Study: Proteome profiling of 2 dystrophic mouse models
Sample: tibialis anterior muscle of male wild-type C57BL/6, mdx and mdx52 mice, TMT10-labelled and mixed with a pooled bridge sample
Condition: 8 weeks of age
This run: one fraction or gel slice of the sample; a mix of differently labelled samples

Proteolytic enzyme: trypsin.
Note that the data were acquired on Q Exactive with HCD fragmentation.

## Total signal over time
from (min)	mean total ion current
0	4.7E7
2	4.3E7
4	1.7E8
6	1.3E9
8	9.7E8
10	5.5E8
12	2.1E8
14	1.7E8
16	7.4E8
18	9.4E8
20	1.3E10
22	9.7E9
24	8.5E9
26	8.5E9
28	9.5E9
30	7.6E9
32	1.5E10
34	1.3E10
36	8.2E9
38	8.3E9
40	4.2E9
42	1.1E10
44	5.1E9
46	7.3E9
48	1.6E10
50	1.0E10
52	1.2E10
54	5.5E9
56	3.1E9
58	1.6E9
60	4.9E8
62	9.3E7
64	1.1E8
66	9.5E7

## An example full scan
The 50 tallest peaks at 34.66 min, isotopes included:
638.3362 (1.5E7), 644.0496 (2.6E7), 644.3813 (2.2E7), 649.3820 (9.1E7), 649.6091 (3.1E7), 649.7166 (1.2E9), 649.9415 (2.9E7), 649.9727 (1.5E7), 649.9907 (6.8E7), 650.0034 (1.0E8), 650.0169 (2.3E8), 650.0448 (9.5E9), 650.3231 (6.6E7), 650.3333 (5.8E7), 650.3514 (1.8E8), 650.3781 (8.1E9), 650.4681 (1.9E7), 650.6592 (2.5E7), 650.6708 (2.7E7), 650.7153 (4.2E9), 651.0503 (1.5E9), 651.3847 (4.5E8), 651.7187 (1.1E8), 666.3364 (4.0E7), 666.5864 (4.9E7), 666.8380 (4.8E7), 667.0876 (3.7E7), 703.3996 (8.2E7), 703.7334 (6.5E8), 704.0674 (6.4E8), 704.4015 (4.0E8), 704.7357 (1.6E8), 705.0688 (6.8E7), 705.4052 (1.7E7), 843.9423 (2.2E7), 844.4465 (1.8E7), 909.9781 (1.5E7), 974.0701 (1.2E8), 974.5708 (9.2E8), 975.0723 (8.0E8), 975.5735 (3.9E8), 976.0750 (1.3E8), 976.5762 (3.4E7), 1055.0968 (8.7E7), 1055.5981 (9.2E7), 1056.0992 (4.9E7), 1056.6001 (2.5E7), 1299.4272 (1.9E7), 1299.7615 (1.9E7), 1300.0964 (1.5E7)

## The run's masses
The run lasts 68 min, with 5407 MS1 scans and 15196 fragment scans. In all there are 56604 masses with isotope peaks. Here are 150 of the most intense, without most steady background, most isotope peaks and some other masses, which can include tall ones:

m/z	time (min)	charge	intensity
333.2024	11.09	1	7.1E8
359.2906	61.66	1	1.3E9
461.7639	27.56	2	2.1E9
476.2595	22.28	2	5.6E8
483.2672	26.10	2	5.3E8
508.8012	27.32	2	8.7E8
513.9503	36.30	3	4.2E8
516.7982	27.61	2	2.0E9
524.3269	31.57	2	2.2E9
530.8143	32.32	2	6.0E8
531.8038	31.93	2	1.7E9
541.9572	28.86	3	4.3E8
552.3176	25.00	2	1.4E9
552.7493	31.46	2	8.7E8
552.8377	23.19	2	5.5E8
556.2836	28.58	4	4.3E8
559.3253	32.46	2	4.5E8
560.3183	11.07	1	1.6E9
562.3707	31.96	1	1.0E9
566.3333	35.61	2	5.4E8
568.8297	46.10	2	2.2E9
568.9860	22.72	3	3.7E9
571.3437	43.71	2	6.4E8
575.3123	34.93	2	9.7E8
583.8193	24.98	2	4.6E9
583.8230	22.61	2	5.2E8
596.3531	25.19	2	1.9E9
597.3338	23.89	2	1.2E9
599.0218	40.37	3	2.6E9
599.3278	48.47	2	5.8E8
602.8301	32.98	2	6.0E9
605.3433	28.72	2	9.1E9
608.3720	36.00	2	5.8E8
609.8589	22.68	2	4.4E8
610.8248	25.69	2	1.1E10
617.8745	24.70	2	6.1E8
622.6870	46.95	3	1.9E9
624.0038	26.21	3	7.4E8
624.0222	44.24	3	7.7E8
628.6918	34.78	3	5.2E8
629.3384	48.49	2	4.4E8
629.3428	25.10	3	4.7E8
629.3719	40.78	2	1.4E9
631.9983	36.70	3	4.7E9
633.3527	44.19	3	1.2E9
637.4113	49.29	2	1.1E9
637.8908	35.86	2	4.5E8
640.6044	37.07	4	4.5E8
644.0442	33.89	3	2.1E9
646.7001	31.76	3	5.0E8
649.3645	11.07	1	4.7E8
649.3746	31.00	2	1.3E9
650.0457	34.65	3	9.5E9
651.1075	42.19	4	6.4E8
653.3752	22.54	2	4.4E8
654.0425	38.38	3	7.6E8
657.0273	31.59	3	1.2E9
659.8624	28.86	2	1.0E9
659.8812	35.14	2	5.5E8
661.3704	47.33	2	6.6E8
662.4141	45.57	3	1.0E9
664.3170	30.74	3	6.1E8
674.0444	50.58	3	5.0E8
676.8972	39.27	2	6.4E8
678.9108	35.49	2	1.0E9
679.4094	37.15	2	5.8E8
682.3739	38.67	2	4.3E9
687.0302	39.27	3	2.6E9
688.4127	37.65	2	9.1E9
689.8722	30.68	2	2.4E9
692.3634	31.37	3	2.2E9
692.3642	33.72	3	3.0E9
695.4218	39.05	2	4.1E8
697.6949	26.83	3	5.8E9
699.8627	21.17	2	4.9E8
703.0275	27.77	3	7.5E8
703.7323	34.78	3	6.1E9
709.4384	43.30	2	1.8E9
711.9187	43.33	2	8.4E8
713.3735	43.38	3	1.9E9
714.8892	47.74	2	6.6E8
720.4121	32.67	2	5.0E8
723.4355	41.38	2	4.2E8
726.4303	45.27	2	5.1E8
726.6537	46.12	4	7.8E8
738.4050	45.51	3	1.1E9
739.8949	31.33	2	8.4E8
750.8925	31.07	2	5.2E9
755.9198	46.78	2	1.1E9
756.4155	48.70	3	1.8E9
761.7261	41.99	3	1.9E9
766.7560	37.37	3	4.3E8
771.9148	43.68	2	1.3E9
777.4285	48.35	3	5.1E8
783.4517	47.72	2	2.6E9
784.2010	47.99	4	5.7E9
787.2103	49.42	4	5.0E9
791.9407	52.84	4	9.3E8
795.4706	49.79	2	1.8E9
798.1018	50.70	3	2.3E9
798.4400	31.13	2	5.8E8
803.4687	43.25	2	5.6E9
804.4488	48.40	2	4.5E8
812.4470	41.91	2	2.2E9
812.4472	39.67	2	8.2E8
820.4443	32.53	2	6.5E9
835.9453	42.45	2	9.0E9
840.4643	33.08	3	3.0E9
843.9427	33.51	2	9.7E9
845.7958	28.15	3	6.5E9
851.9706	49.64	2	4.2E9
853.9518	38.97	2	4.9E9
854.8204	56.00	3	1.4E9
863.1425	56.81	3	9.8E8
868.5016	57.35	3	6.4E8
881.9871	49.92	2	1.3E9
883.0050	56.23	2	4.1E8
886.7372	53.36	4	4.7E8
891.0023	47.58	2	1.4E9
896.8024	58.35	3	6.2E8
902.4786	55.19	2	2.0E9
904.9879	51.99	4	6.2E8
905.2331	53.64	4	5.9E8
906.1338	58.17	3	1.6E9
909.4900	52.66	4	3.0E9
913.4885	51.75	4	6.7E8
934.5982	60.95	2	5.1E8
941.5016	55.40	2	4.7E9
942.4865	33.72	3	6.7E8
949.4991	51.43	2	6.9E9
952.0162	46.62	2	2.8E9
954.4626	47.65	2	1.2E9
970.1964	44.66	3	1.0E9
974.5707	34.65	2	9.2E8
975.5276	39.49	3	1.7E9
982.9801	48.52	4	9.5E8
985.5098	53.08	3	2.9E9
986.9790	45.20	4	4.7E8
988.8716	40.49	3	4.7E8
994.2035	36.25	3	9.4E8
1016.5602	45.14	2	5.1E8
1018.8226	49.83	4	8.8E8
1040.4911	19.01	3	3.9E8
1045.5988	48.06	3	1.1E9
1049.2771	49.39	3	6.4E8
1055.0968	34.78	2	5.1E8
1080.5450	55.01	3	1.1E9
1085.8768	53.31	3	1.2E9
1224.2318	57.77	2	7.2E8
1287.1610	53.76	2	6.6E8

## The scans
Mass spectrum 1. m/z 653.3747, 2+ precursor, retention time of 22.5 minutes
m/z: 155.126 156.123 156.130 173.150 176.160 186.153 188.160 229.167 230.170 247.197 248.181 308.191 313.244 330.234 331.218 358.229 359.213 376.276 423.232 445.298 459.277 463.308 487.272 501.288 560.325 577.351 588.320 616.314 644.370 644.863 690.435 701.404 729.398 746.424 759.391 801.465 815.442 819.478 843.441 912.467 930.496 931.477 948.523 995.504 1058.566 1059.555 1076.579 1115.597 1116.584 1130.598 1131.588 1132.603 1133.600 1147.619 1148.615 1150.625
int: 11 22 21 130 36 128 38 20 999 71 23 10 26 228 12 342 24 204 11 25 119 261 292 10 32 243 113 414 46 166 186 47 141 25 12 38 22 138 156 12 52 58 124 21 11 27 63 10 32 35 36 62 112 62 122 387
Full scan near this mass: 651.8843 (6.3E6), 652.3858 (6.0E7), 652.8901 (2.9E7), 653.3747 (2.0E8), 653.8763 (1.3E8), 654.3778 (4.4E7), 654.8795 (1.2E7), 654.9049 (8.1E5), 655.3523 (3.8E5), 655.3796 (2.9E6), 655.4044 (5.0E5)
Matches: {"[TMT6plex]-QEELNSK[TMT6plex]": "very strong, 99%"}
Peak identities: cleaved tag at 230.170, a1 at 330.234, b1 at 358.229, y1 at 376.276, y2-18 at 445.298, a2 at 459.277, y2 at 463.308, b2 at 487.272, y3-17 at 560.325, y3 at 577.351, a3 at 588.320, b3 at 616.314, p-18^2+ at 644.370, p-17^2+ at 644.863, y4 at 690.435, a4 at 701.404, b4 at 729.398, y5-18 at 801.465, a5 at 815.442, y5 at 819.478, b5 at 843.441, b6-18 at 912.467, y6 at 948.523

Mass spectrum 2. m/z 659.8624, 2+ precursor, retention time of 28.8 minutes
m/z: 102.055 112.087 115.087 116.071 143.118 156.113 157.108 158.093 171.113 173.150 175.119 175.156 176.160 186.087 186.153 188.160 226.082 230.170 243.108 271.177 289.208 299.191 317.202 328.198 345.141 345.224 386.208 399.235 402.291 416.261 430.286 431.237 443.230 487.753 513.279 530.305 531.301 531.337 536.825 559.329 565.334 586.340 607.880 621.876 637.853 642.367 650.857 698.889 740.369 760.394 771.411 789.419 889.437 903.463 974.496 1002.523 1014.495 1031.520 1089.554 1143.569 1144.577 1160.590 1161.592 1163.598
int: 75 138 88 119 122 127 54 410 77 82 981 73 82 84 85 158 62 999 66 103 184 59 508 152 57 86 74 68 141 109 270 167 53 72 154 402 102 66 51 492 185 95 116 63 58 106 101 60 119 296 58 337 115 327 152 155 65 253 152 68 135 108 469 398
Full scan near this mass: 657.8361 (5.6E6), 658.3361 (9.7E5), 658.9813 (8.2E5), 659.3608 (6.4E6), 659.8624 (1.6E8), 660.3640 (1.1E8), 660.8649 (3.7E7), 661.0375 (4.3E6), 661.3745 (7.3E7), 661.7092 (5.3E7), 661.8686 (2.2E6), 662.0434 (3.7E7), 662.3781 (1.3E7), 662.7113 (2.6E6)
Matches: {"[TMT6plex]-SLETENAGLR": "very strong, 99%"}
Peak identities: immonium E at 102.055, immonium R-17 at 112.087, internal GL-28 at 143.118, y1-18 at 157.108, y1-17 at 158.093, internal GL at 171.113, y1 at 175.119, internal NA at 186.087, cleaved tag at 230.170, internal NAG at 243.108, y2-17 at 271.177, a1 at 289.208, b1 at 317.202, y3-17 at 328.198, internal TEN at 345.141, y3 at 345.224, y4-17 at 399.235, a2 at 402.291, y4 at 416.261, b2 at 430.286, y5-17 at 513.279, y5 at 530.305, a3 at 531.337, b3 at 559.329, b4-18 at 642.367, p-18^2+ at 650.857, y7 at 760.394, b5-18 at 771.411, b5 at 789.419, y8 at 889.437, b6 at 903.463, b7 at 974.496, y9 at 1002.523, b8-17 at 1014.495, b8 at 1031.520

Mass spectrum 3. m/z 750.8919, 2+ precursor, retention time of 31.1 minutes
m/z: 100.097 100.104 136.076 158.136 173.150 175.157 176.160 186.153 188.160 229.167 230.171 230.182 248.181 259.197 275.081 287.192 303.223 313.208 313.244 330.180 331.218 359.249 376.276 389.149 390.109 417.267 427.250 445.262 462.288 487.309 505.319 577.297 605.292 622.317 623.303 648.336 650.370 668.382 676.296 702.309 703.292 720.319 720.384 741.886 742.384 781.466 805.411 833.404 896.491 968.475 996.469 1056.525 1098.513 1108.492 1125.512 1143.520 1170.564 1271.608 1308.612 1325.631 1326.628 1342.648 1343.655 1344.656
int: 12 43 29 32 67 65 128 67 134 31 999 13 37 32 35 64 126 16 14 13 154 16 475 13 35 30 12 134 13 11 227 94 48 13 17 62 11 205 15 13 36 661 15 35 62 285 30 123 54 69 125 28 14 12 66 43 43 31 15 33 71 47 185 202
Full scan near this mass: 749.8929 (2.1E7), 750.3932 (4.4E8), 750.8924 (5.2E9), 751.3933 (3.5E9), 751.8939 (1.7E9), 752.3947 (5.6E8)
Matches: {"[TMT6plex]-TNC[Carbamidomethyl]DLYEK[TMT6plex]": "very strong, 99%"}
Peak identities: immonium Y at 136.076, cleaved tag at 230.171, internal NC[Carbamidomethyl] at 275.081, a1 at 303.223, b1 at 331.218, y1-17 at 359.249, y1 at 376.276, internal C[Carbamidomethyl]DL at 389.149, internal NC[Carbamidomethyl]D at 390.109, a2 at 417.267, b2-18 at 427.250, b2 at 445.262, y2-18 at 487.309, y2 at 505.319, a3 at 577.297, b3 at 605.292, y3-18 at 650.370, y3 at 668.382, b4-18 at 702.309, b4-17 at 703.292, b4 at 720.319, p-18^2+ at 741.886, p-17^2+ at 742.384, y4 at 781.466, a5 at 805.411, b5 at 833.404, y5 at 896.491, a6 at 968.475, b6 at 996.469, y6 at 1056.525, b7-17 at 1108.492, b7 at 1125.512, y7 at 1170.564

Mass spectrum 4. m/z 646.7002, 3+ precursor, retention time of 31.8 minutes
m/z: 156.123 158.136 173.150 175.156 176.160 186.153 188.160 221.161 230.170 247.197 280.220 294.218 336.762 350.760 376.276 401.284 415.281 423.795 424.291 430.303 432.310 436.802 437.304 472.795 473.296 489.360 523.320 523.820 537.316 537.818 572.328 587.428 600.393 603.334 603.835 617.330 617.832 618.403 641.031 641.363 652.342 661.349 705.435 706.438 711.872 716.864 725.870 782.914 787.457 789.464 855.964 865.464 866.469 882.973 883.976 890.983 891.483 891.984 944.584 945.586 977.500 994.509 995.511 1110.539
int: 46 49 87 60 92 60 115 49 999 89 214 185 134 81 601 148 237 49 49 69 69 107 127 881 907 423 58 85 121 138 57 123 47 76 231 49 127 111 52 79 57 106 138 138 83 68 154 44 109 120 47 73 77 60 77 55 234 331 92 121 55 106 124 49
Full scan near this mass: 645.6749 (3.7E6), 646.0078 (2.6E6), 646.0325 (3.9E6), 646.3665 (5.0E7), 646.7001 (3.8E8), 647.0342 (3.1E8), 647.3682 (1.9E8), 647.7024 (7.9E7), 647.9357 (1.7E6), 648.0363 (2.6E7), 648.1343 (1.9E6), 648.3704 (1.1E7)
Matches: {"[TMT6plex]-K[TMT6plex]LEDEC[Carbamidomethyl]SELK[TMT6plex]": "very strong, 99%"}
Peak identities: cleaved tag at 230.170, b1^2+ at 294.218, b2^2+ at 350.760, y1 at 376.276, b3^2+ at 415.281, b4^2+ at 472.795, b4^2+ 13C at 473.296, y2 at 489.360, b5^2+ at 537.316, b5^2+ 13C at 537.818, b1 at 587.428, y3-18 at 600.393, b6^2+ at 617.330, y3 at 618.403, y4 at 705.435, y5 at 865.464, y5 13C at 866.469, b4 at 944.584, y6 at 994.509, y6 13C at 995.511

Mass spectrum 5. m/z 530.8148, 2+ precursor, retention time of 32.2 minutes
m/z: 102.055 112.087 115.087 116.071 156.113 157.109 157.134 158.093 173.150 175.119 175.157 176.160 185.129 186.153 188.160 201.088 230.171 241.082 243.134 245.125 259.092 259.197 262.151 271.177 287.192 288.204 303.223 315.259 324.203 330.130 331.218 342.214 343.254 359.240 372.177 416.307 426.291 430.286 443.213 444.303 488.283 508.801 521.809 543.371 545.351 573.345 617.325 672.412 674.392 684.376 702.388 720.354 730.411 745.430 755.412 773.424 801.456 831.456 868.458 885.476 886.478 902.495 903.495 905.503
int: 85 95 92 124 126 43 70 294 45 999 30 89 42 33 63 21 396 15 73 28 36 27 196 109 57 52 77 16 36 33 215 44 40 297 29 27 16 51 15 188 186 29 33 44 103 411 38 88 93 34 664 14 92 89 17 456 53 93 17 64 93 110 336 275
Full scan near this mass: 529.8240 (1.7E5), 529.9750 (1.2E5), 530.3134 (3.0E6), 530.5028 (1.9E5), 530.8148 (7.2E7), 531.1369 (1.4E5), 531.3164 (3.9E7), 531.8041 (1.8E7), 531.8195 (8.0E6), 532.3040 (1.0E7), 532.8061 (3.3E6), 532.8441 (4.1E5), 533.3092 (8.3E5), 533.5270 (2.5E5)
Matches: {"[TMT6plex]-TLEEAIR": "strong, 95%"}
Peak identities: immonium E at 102.055, immonium R-17 at 112.087, y1-18 at 157.109, internal AI-28 at 157.134, y1-17 at 158.093, y1 at 175.119, internal AI at 185.129, internal EA at 201.088, cleaved tag at 230.171, internal EE-18 at 241.082, internal LE at 243.134, internal EE at 259.092, y2-17 at 271.177, y2 at 288.204, a1 at 303.223, internal EEA at 330.130, b1 at 331.218, y3-17 at 342.214, y3 at 359.240, internal LEE at 372.177, a2 at 416.307, b2-18 at 426.291, internal LEEA at 443.213, b2 at 444.303, y4 at 488.283, p-18^2+ at 521.809, a3 at 545.351, b3 at 573.345, y5 at 617.325, a4 at 674.392, b4-18 at 684.376, b4 at 702.388, y6 at 730.411, a5 at 745.430, b5-18 at 755.412, b5 at 773.424
Likely co-fragmented peptide: [TMT6plex]-LSLEESR (2+, m/z 531.80): y2 at 262.151, b2 at 430.286, b3 at 543.371, b4 at 672.412, y6 at 720.354, b5 at 801.456

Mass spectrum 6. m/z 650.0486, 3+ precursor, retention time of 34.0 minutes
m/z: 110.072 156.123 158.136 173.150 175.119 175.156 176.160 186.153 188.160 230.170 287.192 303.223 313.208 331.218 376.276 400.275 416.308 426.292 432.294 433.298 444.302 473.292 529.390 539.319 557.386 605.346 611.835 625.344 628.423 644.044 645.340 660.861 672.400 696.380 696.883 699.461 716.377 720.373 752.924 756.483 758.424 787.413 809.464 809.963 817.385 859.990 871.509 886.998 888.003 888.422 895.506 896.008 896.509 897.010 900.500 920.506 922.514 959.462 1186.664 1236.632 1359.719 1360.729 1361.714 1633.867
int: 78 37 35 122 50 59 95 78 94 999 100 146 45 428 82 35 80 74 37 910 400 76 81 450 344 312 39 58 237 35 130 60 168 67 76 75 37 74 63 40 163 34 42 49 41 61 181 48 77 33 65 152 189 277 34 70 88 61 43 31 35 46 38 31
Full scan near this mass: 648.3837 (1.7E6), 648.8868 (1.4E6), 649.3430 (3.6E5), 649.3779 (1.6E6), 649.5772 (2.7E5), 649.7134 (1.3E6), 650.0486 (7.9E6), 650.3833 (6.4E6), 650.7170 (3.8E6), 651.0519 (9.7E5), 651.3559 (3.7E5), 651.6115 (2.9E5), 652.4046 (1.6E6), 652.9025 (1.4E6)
Matches: {"[TMT6plex]-TLLAAGDK[TMT6plex]DGDGK[TMT6plex]": "very strong, 99%"}
Peak identities: cleaved tag at 230.170, a1 at 303.223, b1 at 331.218, y1 at 376.276, a2 at 416.308, b2-18 at 426.292, y2 at 433.298, b2 at 444.302, internal DK[TMT6plex] at 473.292, a3 at 529.390, y6^2+ at 539.319, b3 at 557.386, y4 at 605.346, y8^2+ at 625.344, b4 at 628.423, p-18^3+ at 644.044, internal GDK[TMT6plex]D at 645.340, y9^2+ at 660.861, b9^2+ at 672.400, y10^2+ at 696.380, y10^2+ 13C at 696.883, b5 at 699.461, y5 at 720.373, y11^2+ at 752.924, b6 at 756.483, b11^2+ at 758.424, y12^2+ at 809.464, y12^2+ 13C at 809.963, b7 at 871.509

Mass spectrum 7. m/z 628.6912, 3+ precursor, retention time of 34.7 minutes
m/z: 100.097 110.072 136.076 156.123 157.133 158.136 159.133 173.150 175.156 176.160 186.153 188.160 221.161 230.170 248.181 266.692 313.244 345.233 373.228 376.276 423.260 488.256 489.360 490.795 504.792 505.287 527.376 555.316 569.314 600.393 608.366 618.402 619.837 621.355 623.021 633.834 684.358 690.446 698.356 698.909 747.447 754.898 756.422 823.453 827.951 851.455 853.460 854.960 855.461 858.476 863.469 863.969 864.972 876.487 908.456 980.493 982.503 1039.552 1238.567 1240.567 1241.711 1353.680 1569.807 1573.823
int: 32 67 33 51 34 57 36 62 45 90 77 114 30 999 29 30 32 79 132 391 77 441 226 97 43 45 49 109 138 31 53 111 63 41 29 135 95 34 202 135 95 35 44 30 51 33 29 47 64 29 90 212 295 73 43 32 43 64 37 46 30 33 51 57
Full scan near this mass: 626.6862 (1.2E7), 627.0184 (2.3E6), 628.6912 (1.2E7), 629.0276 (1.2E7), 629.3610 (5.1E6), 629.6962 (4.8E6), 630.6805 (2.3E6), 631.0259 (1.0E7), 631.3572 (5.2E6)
Matches: {"[TMT6plex]-E[Methyl]DK[TMT6plex]YEEEIK[TMT6plex]": "strong, 90%"}
Peak identities: immonium Y at 136.076, cleaved tag at 230.170, a1 at 345.233, b1 at 373.228, y1 at 376.276, b3^2+ at 423.260, b2 at 488.256, y2 at 489.360, b4^2+ at 504.792, b5^2+ at 569.314, y3-18 at 600.393, y3 at 618.402, p-17^3+ at 623.021, b6^2+ at 633.834, b7^2+ at 698.356, y7^2+ at 698.909, y4 at 747.447, b8^2+ at 754.898, y8^2+ at 756.422, y5-18 at 858.476, y5 at 876.487, y6 at 1039.552

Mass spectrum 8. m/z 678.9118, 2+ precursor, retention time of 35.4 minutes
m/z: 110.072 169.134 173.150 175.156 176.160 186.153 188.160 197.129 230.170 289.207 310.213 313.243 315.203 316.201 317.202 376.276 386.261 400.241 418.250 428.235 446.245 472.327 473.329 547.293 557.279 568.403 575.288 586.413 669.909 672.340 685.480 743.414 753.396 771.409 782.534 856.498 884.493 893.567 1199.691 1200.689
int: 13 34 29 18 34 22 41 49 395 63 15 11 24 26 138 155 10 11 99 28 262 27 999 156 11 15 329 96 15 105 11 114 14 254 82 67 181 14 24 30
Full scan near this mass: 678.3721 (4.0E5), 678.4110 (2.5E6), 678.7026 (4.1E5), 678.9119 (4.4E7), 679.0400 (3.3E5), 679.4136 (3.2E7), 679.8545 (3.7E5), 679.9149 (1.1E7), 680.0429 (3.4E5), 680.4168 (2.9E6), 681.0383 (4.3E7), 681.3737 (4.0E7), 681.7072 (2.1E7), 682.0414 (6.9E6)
Matches: {"[TMT6plex]-SEEPVIPK[TMT6plex]": "very strong, 99%"}
Peak identities: internal PV-28 at 169.134, internal PV at 197.129, cleaved tag at 230.170, a1 at 289.207, internal PVI at 310.213, b1 at 317.202, y1 at 376.276, a2 at 418.250, b2-18 at 428.235, b2 at 446.245, y2 at 473.329, a3 at 547.293, b3-18 at 557.279, y3-18 at 568.403, b3 at 575.288, y3 at 586.413, p-18^2+ at 669.909, b4 at 672.340, y4 at 685.480, a5 at 743.414, b5-18 at 753.396, b5 at 771.409, y5 at 782.534, a6 at 856.498, b6 at 884.493, y6-18 at 893.567

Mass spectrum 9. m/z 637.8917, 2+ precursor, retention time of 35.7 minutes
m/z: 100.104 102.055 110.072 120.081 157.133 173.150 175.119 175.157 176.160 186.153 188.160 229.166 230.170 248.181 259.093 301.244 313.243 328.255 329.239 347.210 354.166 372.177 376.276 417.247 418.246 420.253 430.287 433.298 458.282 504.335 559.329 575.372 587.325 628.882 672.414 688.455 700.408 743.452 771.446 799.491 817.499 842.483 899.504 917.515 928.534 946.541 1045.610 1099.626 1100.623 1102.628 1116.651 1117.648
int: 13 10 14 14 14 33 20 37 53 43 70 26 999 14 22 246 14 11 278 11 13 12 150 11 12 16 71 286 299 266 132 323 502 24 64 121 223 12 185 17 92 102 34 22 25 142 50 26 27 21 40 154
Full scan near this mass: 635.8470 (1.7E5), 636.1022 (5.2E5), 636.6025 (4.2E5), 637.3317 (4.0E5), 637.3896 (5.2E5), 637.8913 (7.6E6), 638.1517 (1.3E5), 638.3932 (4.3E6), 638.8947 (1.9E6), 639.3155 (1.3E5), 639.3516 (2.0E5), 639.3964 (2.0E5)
Matches: {"[TMT6plex]-VEEIAAGK[TMT6plex]": "very strong, 99%"}
Peak identities: immonium E at 102.055, cleaved tag at 230.170, internal EE at 259.093, a1 at 301.244, b1 at 329.239, internal EEI-18 at 354.166, internal EEI at 372.177, y1 at 376.276, a2 at 430.287, y2 at 433.298, b2 at 458.282, y3 at 504.335, a3 at 559.329, y4 at 575.372, b3 at 587.325, p-18^2+ at 628.882, a4 at 672.414, y5 at 688.455, b4 at 700.408, a5 at 743.452, b5 at 771.446, y6-18 at 799.491, y6 at 817.499, b6 at 842.483, b7 at 899.504, y7-18 at 928.534, y7 at 946.541

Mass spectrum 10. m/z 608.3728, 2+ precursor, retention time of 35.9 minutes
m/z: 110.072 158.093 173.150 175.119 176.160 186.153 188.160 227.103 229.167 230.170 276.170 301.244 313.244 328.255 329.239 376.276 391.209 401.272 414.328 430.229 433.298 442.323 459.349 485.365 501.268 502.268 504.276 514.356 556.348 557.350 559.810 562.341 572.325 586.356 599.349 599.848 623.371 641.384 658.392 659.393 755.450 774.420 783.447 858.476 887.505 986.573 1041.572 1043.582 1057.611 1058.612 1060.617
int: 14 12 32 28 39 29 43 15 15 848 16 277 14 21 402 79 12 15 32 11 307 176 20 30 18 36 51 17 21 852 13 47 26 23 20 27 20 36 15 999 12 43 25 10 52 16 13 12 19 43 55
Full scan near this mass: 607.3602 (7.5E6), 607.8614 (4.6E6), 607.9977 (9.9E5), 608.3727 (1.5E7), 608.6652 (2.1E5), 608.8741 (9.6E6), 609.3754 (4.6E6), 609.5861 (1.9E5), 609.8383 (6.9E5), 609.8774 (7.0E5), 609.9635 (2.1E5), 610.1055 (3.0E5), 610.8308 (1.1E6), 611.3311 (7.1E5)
Matches: {"[TMT6plex]-VLDPEGK[TMT6plex]": "very strong, 99%"}
Peak identities: internal PE at 227.103, cleaved tag at 230.170, a1 at 301.244, b1 at 329.239, y1 at 376.276, a2 at 414.328, y2 at 433.298, b2 at 442.323, b3 at 557.350, y3 at 562.341, y4-18 at 641.384, y4 at 659.393, a5 at 755.450, y5 at 774.420, b5 at 783.447, y6 at 887.505

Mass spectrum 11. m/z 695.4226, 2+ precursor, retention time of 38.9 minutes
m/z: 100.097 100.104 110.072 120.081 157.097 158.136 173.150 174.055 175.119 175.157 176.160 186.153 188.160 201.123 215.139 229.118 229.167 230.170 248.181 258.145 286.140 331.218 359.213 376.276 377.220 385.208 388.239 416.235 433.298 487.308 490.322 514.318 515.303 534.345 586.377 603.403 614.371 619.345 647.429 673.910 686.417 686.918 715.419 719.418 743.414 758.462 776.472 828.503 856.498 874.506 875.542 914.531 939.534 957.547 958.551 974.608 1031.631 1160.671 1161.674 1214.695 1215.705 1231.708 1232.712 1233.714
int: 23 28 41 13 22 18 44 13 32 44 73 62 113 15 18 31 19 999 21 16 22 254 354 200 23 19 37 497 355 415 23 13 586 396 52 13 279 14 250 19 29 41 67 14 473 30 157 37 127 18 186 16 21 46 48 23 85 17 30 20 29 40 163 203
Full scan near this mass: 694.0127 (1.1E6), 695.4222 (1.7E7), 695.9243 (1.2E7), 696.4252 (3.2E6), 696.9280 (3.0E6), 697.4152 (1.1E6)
Matches: {"[TMT6plex]-EGVVEITGK[TMT6plex]": "very strong, 99%"}
Peak identities: internal GV at 157.097, internal VE-28 at 201.123, internal IT at 215.139, internal VE at 229.118, cleaved tag at 230.170, a1 at 331.218, b1 at 359.213, y1 at 376.276, internal GVVE at 385.208, a2 at 388.239, b2 at 416.235, y2 at 433.298, a3 at 487.308, b3 at 515.303, y3 at 534.345, a4 at 586.377, b4 at 614.371, y4 at 647.429, p-18^2+ at 686.417, p-18^2+ 13C at 686.918, a5 at 715.419, b5 at 743.414, y5-18 at 758.462, y5 at 776.472, a6 at 828.503, b6 at 856.498, y6 at 875.542, b7-18 at 939.534, b7 at 957.547, b7 13C at 958.551, y7 at 974.608, y8 at 1031.631

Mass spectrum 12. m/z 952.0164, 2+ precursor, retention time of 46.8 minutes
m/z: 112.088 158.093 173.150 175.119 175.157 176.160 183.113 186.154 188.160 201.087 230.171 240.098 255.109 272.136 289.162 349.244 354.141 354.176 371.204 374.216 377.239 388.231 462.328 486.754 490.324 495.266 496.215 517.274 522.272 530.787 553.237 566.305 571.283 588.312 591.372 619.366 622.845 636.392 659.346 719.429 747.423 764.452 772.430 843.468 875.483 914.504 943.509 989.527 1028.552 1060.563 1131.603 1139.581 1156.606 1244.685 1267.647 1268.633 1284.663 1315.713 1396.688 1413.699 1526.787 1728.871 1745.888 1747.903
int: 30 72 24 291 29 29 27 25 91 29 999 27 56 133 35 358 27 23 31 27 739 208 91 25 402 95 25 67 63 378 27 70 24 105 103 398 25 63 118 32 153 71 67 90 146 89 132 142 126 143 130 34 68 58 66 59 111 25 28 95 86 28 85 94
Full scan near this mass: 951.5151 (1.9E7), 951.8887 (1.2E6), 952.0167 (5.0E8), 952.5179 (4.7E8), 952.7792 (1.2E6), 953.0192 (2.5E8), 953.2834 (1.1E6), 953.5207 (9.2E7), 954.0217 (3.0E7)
Matches: {"[TMT6plex]-FLEQQNAALAAEVNR": "very strong, 99%"}
Peak identities: immonium R-17 at 112.088, y1-17 at 158.093, y1 at 175.119, internal AE at 201.087, cleaved tag at 230.171, y2-17 at 272.136, y2 at 289.162, a1 at 349.244, y3-17 at 371.204, b1 at 377.239, y3 at 388.231, a2 at 462.328, b2 at 490.324, y4 at 517.274, y5-17 at 571.283, y5 at 588.312, a3 at 591.372, b3 at 619.366, y6 at 659.346, a4 at 719.429, b4 at 747.423, y7 at 772.430, y8 at 843.468, b5 at 875.483, y9 at 914.504, p-17^2+ at 943.509, b6 at 989.527, y10 at 1028.552, b7 at 1060.563, b8 at 1131.603, y11-17 at 1139.581, y11 at 1156.606, b9 at 1244.685, y12-17 at 1267.647, y12 at 1284.663, b10 at 1315.713, y13-17 at 1396.688, y13 at 1413.699, y14 at 1526.787

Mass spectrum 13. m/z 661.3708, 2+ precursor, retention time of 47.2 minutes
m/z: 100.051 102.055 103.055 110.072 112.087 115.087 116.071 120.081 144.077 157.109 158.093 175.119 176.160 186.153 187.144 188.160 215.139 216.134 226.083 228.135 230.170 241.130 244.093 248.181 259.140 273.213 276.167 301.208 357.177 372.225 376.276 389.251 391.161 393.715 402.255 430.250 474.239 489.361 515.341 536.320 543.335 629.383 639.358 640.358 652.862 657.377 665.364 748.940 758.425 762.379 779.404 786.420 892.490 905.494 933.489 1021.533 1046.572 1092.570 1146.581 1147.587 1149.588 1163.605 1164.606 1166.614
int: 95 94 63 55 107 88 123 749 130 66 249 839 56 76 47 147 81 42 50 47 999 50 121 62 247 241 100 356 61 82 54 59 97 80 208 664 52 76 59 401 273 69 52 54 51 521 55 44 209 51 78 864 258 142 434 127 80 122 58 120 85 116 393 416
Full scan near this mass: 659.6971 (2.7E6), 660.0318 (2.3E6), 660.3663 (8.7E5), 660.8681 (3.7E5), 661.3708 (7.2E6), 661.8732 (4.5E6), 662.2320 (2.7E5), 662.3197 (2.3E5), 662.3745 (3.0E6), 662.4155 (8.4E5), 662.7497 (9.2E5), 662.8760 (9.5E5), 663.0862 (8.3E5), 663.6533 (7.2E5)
Matches: {"[TMT6plex]-AELNEFLTR": "very strong, 99%"}
Peak identities: immonium E at 102.055, immonium R-17 at 112.087, immonium F at 120.081, y1-18 at 157.109, y1-17 at 158.093, y1 at 175.119, internal LT-28 at 187.144, internal LT at 215.139, internal NE-18 at 226.083, internal LN at 228.135, cleaved tag at 230.170, internal NE at 244.093, y2-17 at 259.140, a1 at 273.213, y2 at 276.167, b1 at 301.208, internal ELN at 357.177, y3-17 at 372.225, y3 at 389.251, internal NEF at 391.161, a2 at 402.255, b2 at 430.250, a3 at 515.341, y4 at 536.320, b3 at 543.335, a4 at 629.383, p-17^2+ at 652.862, b4 at 657.377, y5 at 665.364, a5 at 758.425, y6-17 at 762.379, y6 at 779.404, b5 at 786.420, y7 at 892.490, a6 at 905.494, b6 at 933.489, y8 at 1021.533, b7 at 1046.572

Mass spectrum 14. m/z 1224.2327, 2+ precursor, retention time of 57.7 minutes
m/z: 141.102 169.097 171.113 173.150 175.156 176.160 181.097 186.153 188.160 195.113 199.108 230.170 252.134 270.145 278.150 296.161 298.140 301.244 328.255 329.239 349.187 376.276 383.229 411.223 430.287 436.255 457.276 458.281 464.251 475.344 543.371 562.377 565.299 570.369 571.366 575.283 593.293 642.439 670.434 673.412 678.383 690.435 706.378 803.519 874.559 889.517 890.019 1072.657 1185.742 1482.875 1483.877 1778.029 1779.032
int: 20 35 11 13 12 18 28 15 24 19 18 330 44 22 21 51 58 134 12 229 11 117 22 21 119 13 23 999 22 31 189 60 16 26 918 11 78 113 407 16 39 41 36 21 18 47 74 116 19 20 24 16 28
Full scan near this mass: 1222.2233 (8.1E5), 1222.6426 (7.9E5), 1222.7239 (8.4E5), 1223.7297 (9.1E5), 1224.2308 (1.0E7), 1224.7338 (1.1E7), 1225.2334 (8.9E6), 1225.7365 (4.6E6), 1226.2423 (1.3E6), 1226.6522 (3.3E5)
Matches: {"[TMT6plex]-VELVPPTPAEIPTAIQSVK[TMT6plex]": "very strong, 99%"}
Peak identities: internal PA-28 at 141.102, internal PA at 169.097, internal PT-28 at 171.113, internal PT-18 at 181.097, internal PP at 195.113, internal PT at 199.108, cleaved tag at 230.170, internal TPA-18 at 252.134, internal TPA at 270.145, internal PPT-18 at 278.150, internal PPT at 296.161, internal PAE at 298.140, a1 at 301.244, b1 at 329.239, y1 at 376.276, internal IPTA at 383.229, internal PAEI at 411.223, a2 at 430.287, b2 at 458.281, internal PPTPA at 464.251, y2 at 475.344, a3 at 543.371, y3 at 562.377, b3 at 571.366, internal PPTPAE at 593.293, a4 at 642.439, b4 at 670.434, y4-17 at 673.412, y4 at 690.435, y5 at 803.519, y6 at 874.559, y15^2+ at 889.517, y15^2+ 13C at 890.019, y8 at 1072.657, y9 at 1185.742, y12 at 1482.875, y12 13C at 1483.877, y15 at 1778.029, y15 13C at 1779.032

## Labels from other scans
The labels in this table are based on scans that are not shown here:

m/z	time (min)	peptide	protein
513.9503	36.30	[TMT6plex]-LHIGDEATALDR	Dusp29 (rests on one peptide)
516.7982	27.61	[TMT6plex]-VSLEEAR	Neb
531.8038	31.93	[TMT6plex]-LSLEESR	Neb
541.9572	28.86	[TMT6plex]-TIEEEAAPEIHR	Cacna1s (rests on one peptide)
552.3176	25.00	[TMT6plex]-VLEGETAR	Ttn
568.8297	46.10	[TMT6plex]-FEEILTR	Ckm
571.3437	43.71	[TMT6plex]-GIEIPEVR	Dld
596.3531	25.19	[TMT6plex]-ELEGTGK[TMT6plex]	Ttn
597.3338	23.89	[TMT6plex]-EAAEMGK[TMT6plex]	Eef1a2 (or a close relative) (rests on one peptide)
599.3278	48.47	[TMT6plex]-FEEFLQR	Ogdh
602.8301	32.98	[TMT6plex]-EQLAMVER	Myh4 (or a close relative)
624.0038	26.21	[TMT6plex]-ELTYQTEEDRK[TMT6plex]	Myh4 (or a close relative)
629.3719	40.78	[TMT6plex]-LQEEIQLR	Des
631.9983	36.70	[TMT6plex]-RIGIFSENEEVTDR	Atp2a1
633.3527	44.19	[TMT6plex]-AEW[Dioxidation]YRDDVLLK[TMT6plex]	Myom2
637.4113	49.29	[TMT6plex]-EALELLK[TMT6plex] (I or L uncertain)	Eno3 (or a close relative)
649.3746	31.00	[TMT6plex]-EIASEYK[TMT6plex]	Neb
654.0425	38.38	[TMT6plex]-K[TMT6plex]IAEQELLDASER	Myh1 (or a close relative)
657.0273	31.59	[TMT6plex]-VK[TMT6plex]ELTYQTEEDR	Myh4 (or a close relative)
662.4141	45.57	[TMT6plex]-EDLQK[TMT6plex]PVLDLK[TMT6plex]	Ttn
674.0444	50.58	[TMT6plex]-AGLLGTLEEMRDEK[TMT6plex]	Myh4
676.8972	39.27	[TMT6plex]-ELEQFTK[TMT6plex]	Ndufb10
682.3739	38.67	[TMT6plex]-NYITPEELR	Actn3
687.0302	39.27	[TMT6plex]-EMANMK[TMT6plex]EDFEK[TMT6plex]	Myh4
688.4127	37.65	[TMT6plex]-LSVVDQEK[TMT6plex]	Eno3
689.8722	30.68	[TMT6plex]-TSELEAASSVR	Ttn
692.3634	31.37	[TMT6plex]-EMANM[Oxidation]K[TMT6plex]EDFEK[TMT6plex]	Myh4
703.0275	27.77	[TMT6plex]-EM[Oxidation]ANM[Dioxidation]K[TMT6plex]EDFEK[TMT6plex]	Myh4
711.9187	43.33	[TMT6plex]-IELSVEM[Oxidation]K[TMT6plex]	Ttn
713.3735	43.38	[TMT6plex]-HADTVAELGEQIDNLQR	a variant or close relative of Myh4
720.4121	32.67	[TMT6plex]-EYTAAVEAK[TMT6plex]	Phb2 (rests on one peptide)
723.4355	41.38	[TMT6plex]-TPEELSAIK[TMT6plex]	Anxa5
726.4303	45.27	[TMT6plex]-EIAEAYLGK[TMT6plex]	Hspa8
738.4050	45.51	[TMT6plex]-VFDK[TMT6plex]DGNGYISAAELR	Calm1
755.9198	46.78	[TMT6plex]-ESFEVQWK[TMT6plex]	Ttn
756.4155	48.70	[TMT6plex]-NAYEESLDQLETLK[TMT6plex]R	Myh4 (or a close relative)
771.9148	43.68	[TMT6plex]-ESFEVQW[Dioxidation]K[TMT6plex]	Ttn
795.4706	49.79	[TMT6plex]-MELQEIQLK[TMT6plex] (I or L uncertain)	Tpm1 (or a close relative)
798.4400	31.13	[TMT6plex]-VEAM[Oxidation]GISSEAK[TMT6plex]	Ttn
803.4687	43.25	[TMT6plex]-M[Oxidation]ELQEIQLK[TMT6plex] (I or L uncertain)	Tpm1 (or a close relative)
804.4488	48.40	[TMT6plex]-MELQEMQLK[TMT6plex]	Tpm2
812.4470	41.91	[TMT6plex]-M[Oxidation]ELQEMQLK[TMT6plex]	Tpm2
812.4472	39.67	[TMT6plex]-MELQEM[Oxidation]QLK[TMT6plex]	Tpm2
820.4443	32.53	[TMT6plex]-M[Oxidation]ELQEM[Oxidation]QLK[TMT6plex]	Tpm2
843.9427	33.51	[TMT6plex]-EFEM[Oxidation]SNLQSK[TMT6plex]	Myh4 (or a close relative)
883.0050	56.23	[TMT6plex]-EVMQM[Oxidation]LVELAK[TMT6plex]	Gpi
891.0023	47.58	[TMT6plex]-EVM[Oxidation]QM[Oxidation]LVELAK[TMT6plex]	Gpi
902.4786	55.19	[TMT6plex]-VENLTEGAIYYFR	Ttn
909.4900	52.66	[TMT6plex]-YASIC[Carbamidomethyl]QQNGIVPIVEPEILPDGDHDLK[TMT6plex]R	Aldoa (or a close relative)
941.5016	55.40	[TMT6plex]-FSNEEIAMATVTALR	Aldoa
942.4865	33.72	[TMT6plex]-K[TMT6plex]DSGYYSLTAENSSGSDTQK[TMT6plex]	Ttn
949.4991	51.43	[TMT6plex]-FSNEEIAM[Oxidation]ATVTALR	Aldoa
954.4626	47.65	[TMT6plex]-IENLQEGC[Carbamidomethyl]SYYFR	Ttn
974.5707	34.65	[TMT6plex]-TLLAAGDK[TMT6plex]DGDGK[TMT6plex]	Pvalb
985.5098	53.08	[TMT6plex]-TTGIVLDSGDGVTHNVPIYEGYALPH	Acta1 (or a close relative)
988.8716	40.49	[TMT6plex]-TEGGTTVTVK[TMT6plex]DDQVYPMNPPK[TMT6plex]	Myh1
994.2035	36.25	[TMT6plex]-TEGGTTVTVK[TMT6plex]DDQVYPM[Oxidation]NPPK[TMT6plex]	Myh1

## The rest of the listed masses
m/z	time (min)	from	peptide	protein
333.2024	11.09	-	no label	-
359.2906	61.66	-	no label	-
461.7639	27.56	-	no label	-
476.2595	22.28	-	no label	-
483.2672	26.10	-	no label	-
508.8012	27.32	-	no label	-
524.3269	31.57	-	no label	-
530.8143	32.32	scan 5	[TMT6plex]-TLEEAIR	Anxa11 (or a close relative)
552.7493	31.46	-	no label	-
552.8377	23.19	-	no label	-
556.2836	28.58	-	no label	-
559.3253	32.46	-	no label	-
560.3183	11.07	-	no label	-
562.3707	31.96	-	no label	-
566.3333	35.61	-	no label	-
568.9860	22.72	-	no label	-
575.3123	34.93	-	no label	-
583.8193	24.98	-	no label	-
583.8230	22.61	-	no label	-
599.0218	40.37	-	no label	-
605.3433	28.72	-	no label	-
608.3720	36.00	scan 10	[TMT6plex]-VLDPEGK[TMT6plex]	Myl11 (or a close relative)
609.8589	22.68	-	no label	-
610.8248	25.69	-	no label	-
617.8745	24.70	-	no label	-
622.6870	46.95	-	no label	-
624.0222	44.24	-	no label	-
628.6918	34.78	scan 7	[TMT6plex]-E[Methyl]DK[TMT6plex]YEEEIK[TMT6plex]	Tpm1 (or a close relative)
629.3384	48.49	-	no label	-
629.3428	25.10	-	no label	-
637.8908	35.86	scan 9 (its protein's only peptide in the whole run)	[TMT6plex]-VEEIAAGK[TMT6plex]	Rpl18a (rests on one peptide)
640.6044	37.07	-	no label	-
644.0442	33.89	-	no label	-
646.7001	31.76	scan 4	[TMT6plex]-K[TMT6plex]LEDEC[Carbamidomethyl]SELK[TMT6plex]	Myh4 (or a close relative)
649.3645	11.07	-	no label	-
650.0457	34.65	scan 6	[TMT6plex]-TLLAAGDK[TMT6plex]DGDGK[TMT6plex]	Pvalb
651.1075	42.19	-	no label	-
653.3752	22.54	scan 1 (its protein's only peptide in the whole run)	[TMT6plex]-QEELNSK[TMT6plex]	Myl3 (rests on one peptide)
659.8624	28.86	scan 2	[TMT6plex]-SLETENAGLR	Lmna
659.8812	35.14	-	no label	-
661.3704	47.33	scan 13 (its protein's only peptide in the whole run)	[TMT6plex]-AELNEFLTR	Rps3 (rests on one peptide)
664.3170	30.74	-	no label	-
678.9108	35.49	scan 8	[TMT6plex]-SEEPVIPK[TMT6plex]	Ttn
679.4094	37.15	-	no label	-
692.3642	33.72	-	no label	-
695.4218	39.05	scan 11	[TMT6plex]-EGVVEITGK[TMT6plex]	Hspb1
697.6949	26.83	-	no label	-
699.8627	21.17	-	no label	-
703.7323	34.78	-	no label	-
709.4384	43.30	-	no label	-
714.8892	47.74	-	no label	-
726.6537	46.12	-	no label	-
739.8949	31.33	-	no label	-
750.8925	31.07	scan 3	[TMT6plex]-TNC[Carbamidomethyl]DLYEK[TMT6plex]	Alb
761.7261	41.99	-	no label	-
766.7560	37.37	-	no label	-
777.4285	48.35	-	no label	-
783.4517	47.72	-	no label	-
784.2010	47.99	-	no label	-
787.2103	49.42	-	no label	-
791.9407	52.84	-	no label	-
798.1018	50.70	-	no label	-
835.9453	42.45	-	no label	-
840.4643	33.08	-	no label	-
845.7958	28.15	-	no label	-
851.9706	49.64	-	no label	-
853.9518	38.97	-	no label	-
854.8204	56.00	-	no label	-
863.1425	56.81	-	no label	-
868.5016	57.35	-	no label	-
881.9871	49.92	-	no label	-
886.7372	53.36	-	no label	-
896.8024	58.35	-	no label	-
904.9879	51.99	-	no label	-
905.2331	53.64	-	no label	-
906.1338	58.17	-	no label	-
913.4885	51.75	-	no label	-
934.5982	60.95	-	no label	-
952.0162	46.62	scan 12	[TMT6plex]-FLEQQNAALAAEVNR	Des
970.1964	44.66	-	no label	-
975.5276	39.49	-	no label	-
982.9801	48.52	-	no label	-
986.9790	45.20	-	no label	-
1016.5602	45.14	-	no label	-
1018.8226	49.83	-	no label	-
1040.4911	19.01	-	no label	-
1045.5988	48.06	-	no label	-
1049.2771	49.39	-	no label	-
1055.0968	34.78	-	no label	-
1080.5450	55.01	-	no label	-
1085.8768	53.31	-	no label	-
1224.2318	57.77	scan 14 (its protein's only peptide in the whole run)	[TMT6plex]-VELVPPTPAEIPTAIQSVK[TMT6plex]	Atp5mg (rests on one peptide)
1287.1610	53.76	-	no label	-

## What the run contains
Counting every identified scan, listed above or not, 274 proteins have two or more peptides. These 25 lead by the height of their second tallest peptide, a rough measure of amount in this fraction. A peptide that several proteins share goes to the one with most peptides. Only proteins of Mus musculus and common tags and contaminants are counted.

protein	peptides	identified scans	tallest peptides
Myosin-4 (Myh4, Q5SX39)	86	227	9.7E9 6.0E9 2.6E9
Fructose-bisphosphate aldolase A (Aldoa, P05064)	12	32	6.9E9 3.0E9 1.3E8
Actin, alpha skeletal muscle (Acta1, P68134)	15	63	8.6E9 2.9E9 2.7E8
Titin (Ttn, A2ASS6)	203	274	2.4E9 2.0E9 1.9E9
Nebulin (Neb, A0A571BF58)	59	72	2.0E9 1.7E9 1.3E9
Desmin (Des, P31001)	13	18	2.8E9 1.4E9 3.1E7
Beta-enolase (Eno3, P21550)	8	16	9.1E9 1.1E9 4.0E7
Myosin-1 (Myh1, Q5SX40)	26	42	9.4E8 7.6E8 1.8E8
Tropomyosin alpha-1 chain (Tpm1, P58771)	24	36	5.6E9 5.2E8 1.5E8
Alpha-actinin-3 (Actn3, O88990)	21	31	4.3E9 3.5E8 6.8E7
Tropomyosin beta chain (Tpm2, P58774)	12	21	6.5E9 3.4E8 6.2E7
MICOS complex subunit Mic60 (Immt, Q8CAQ8)	5	10	4.3E8 3.4E8 2.6E8
Myosin regulatory light chain 11 (Myl11, P97457)	13	22	5.8E8 3.3E8 1.9E8
Filamin-C (Flnc, Q8VHX6)	6	7	3.4E8 3.3E8 7.2E7
Glucose-6-phosphate isomerase (Gpi, P06745)	5	17	1.4E9 3.2E8 2.0E8
Myosin-8 (Myh8, P13542)	5	7	3.5E8 3.1E8 2.7E6
Annexin A11 (Anxa11, P97384)	3	4	6.0E8 2.4E8 1.0E8
Sarcoplasmic/endoplasmic reticulum calcium ATPase 1 (Atp2a1, Q8R429)	15	30	4.7E9 2.2E8 1.5E8
Malate dehydrogenase, mitochondrial (Mdh2, P08249)	5	8	2.0E9 2.2E8 3.1E7
Creatine kinase M-type (Ckm, P07310)	10	26	2.2E9 2.1E8 8.9E7
Glycogen phosphorylase, muscle form (Pygm, Q9WUB3)	14	18	1.9E8 1.7E8 5.3E7
Plectin (Plec, Q9QXS1)	21	24	1.8E8 1.6E8 9.2E7
Prelamin-A/C (Lmna, P48678)	5	5	1.0E9 1.6E8 2.8E6
Albumin (Alb, P07724)	8	14	5.2E9 1.3E8 6.0E7
14-3-3 protein epsilon (Ywhae, P62259)	3	5	1.9E8 1.3E8 5.5E6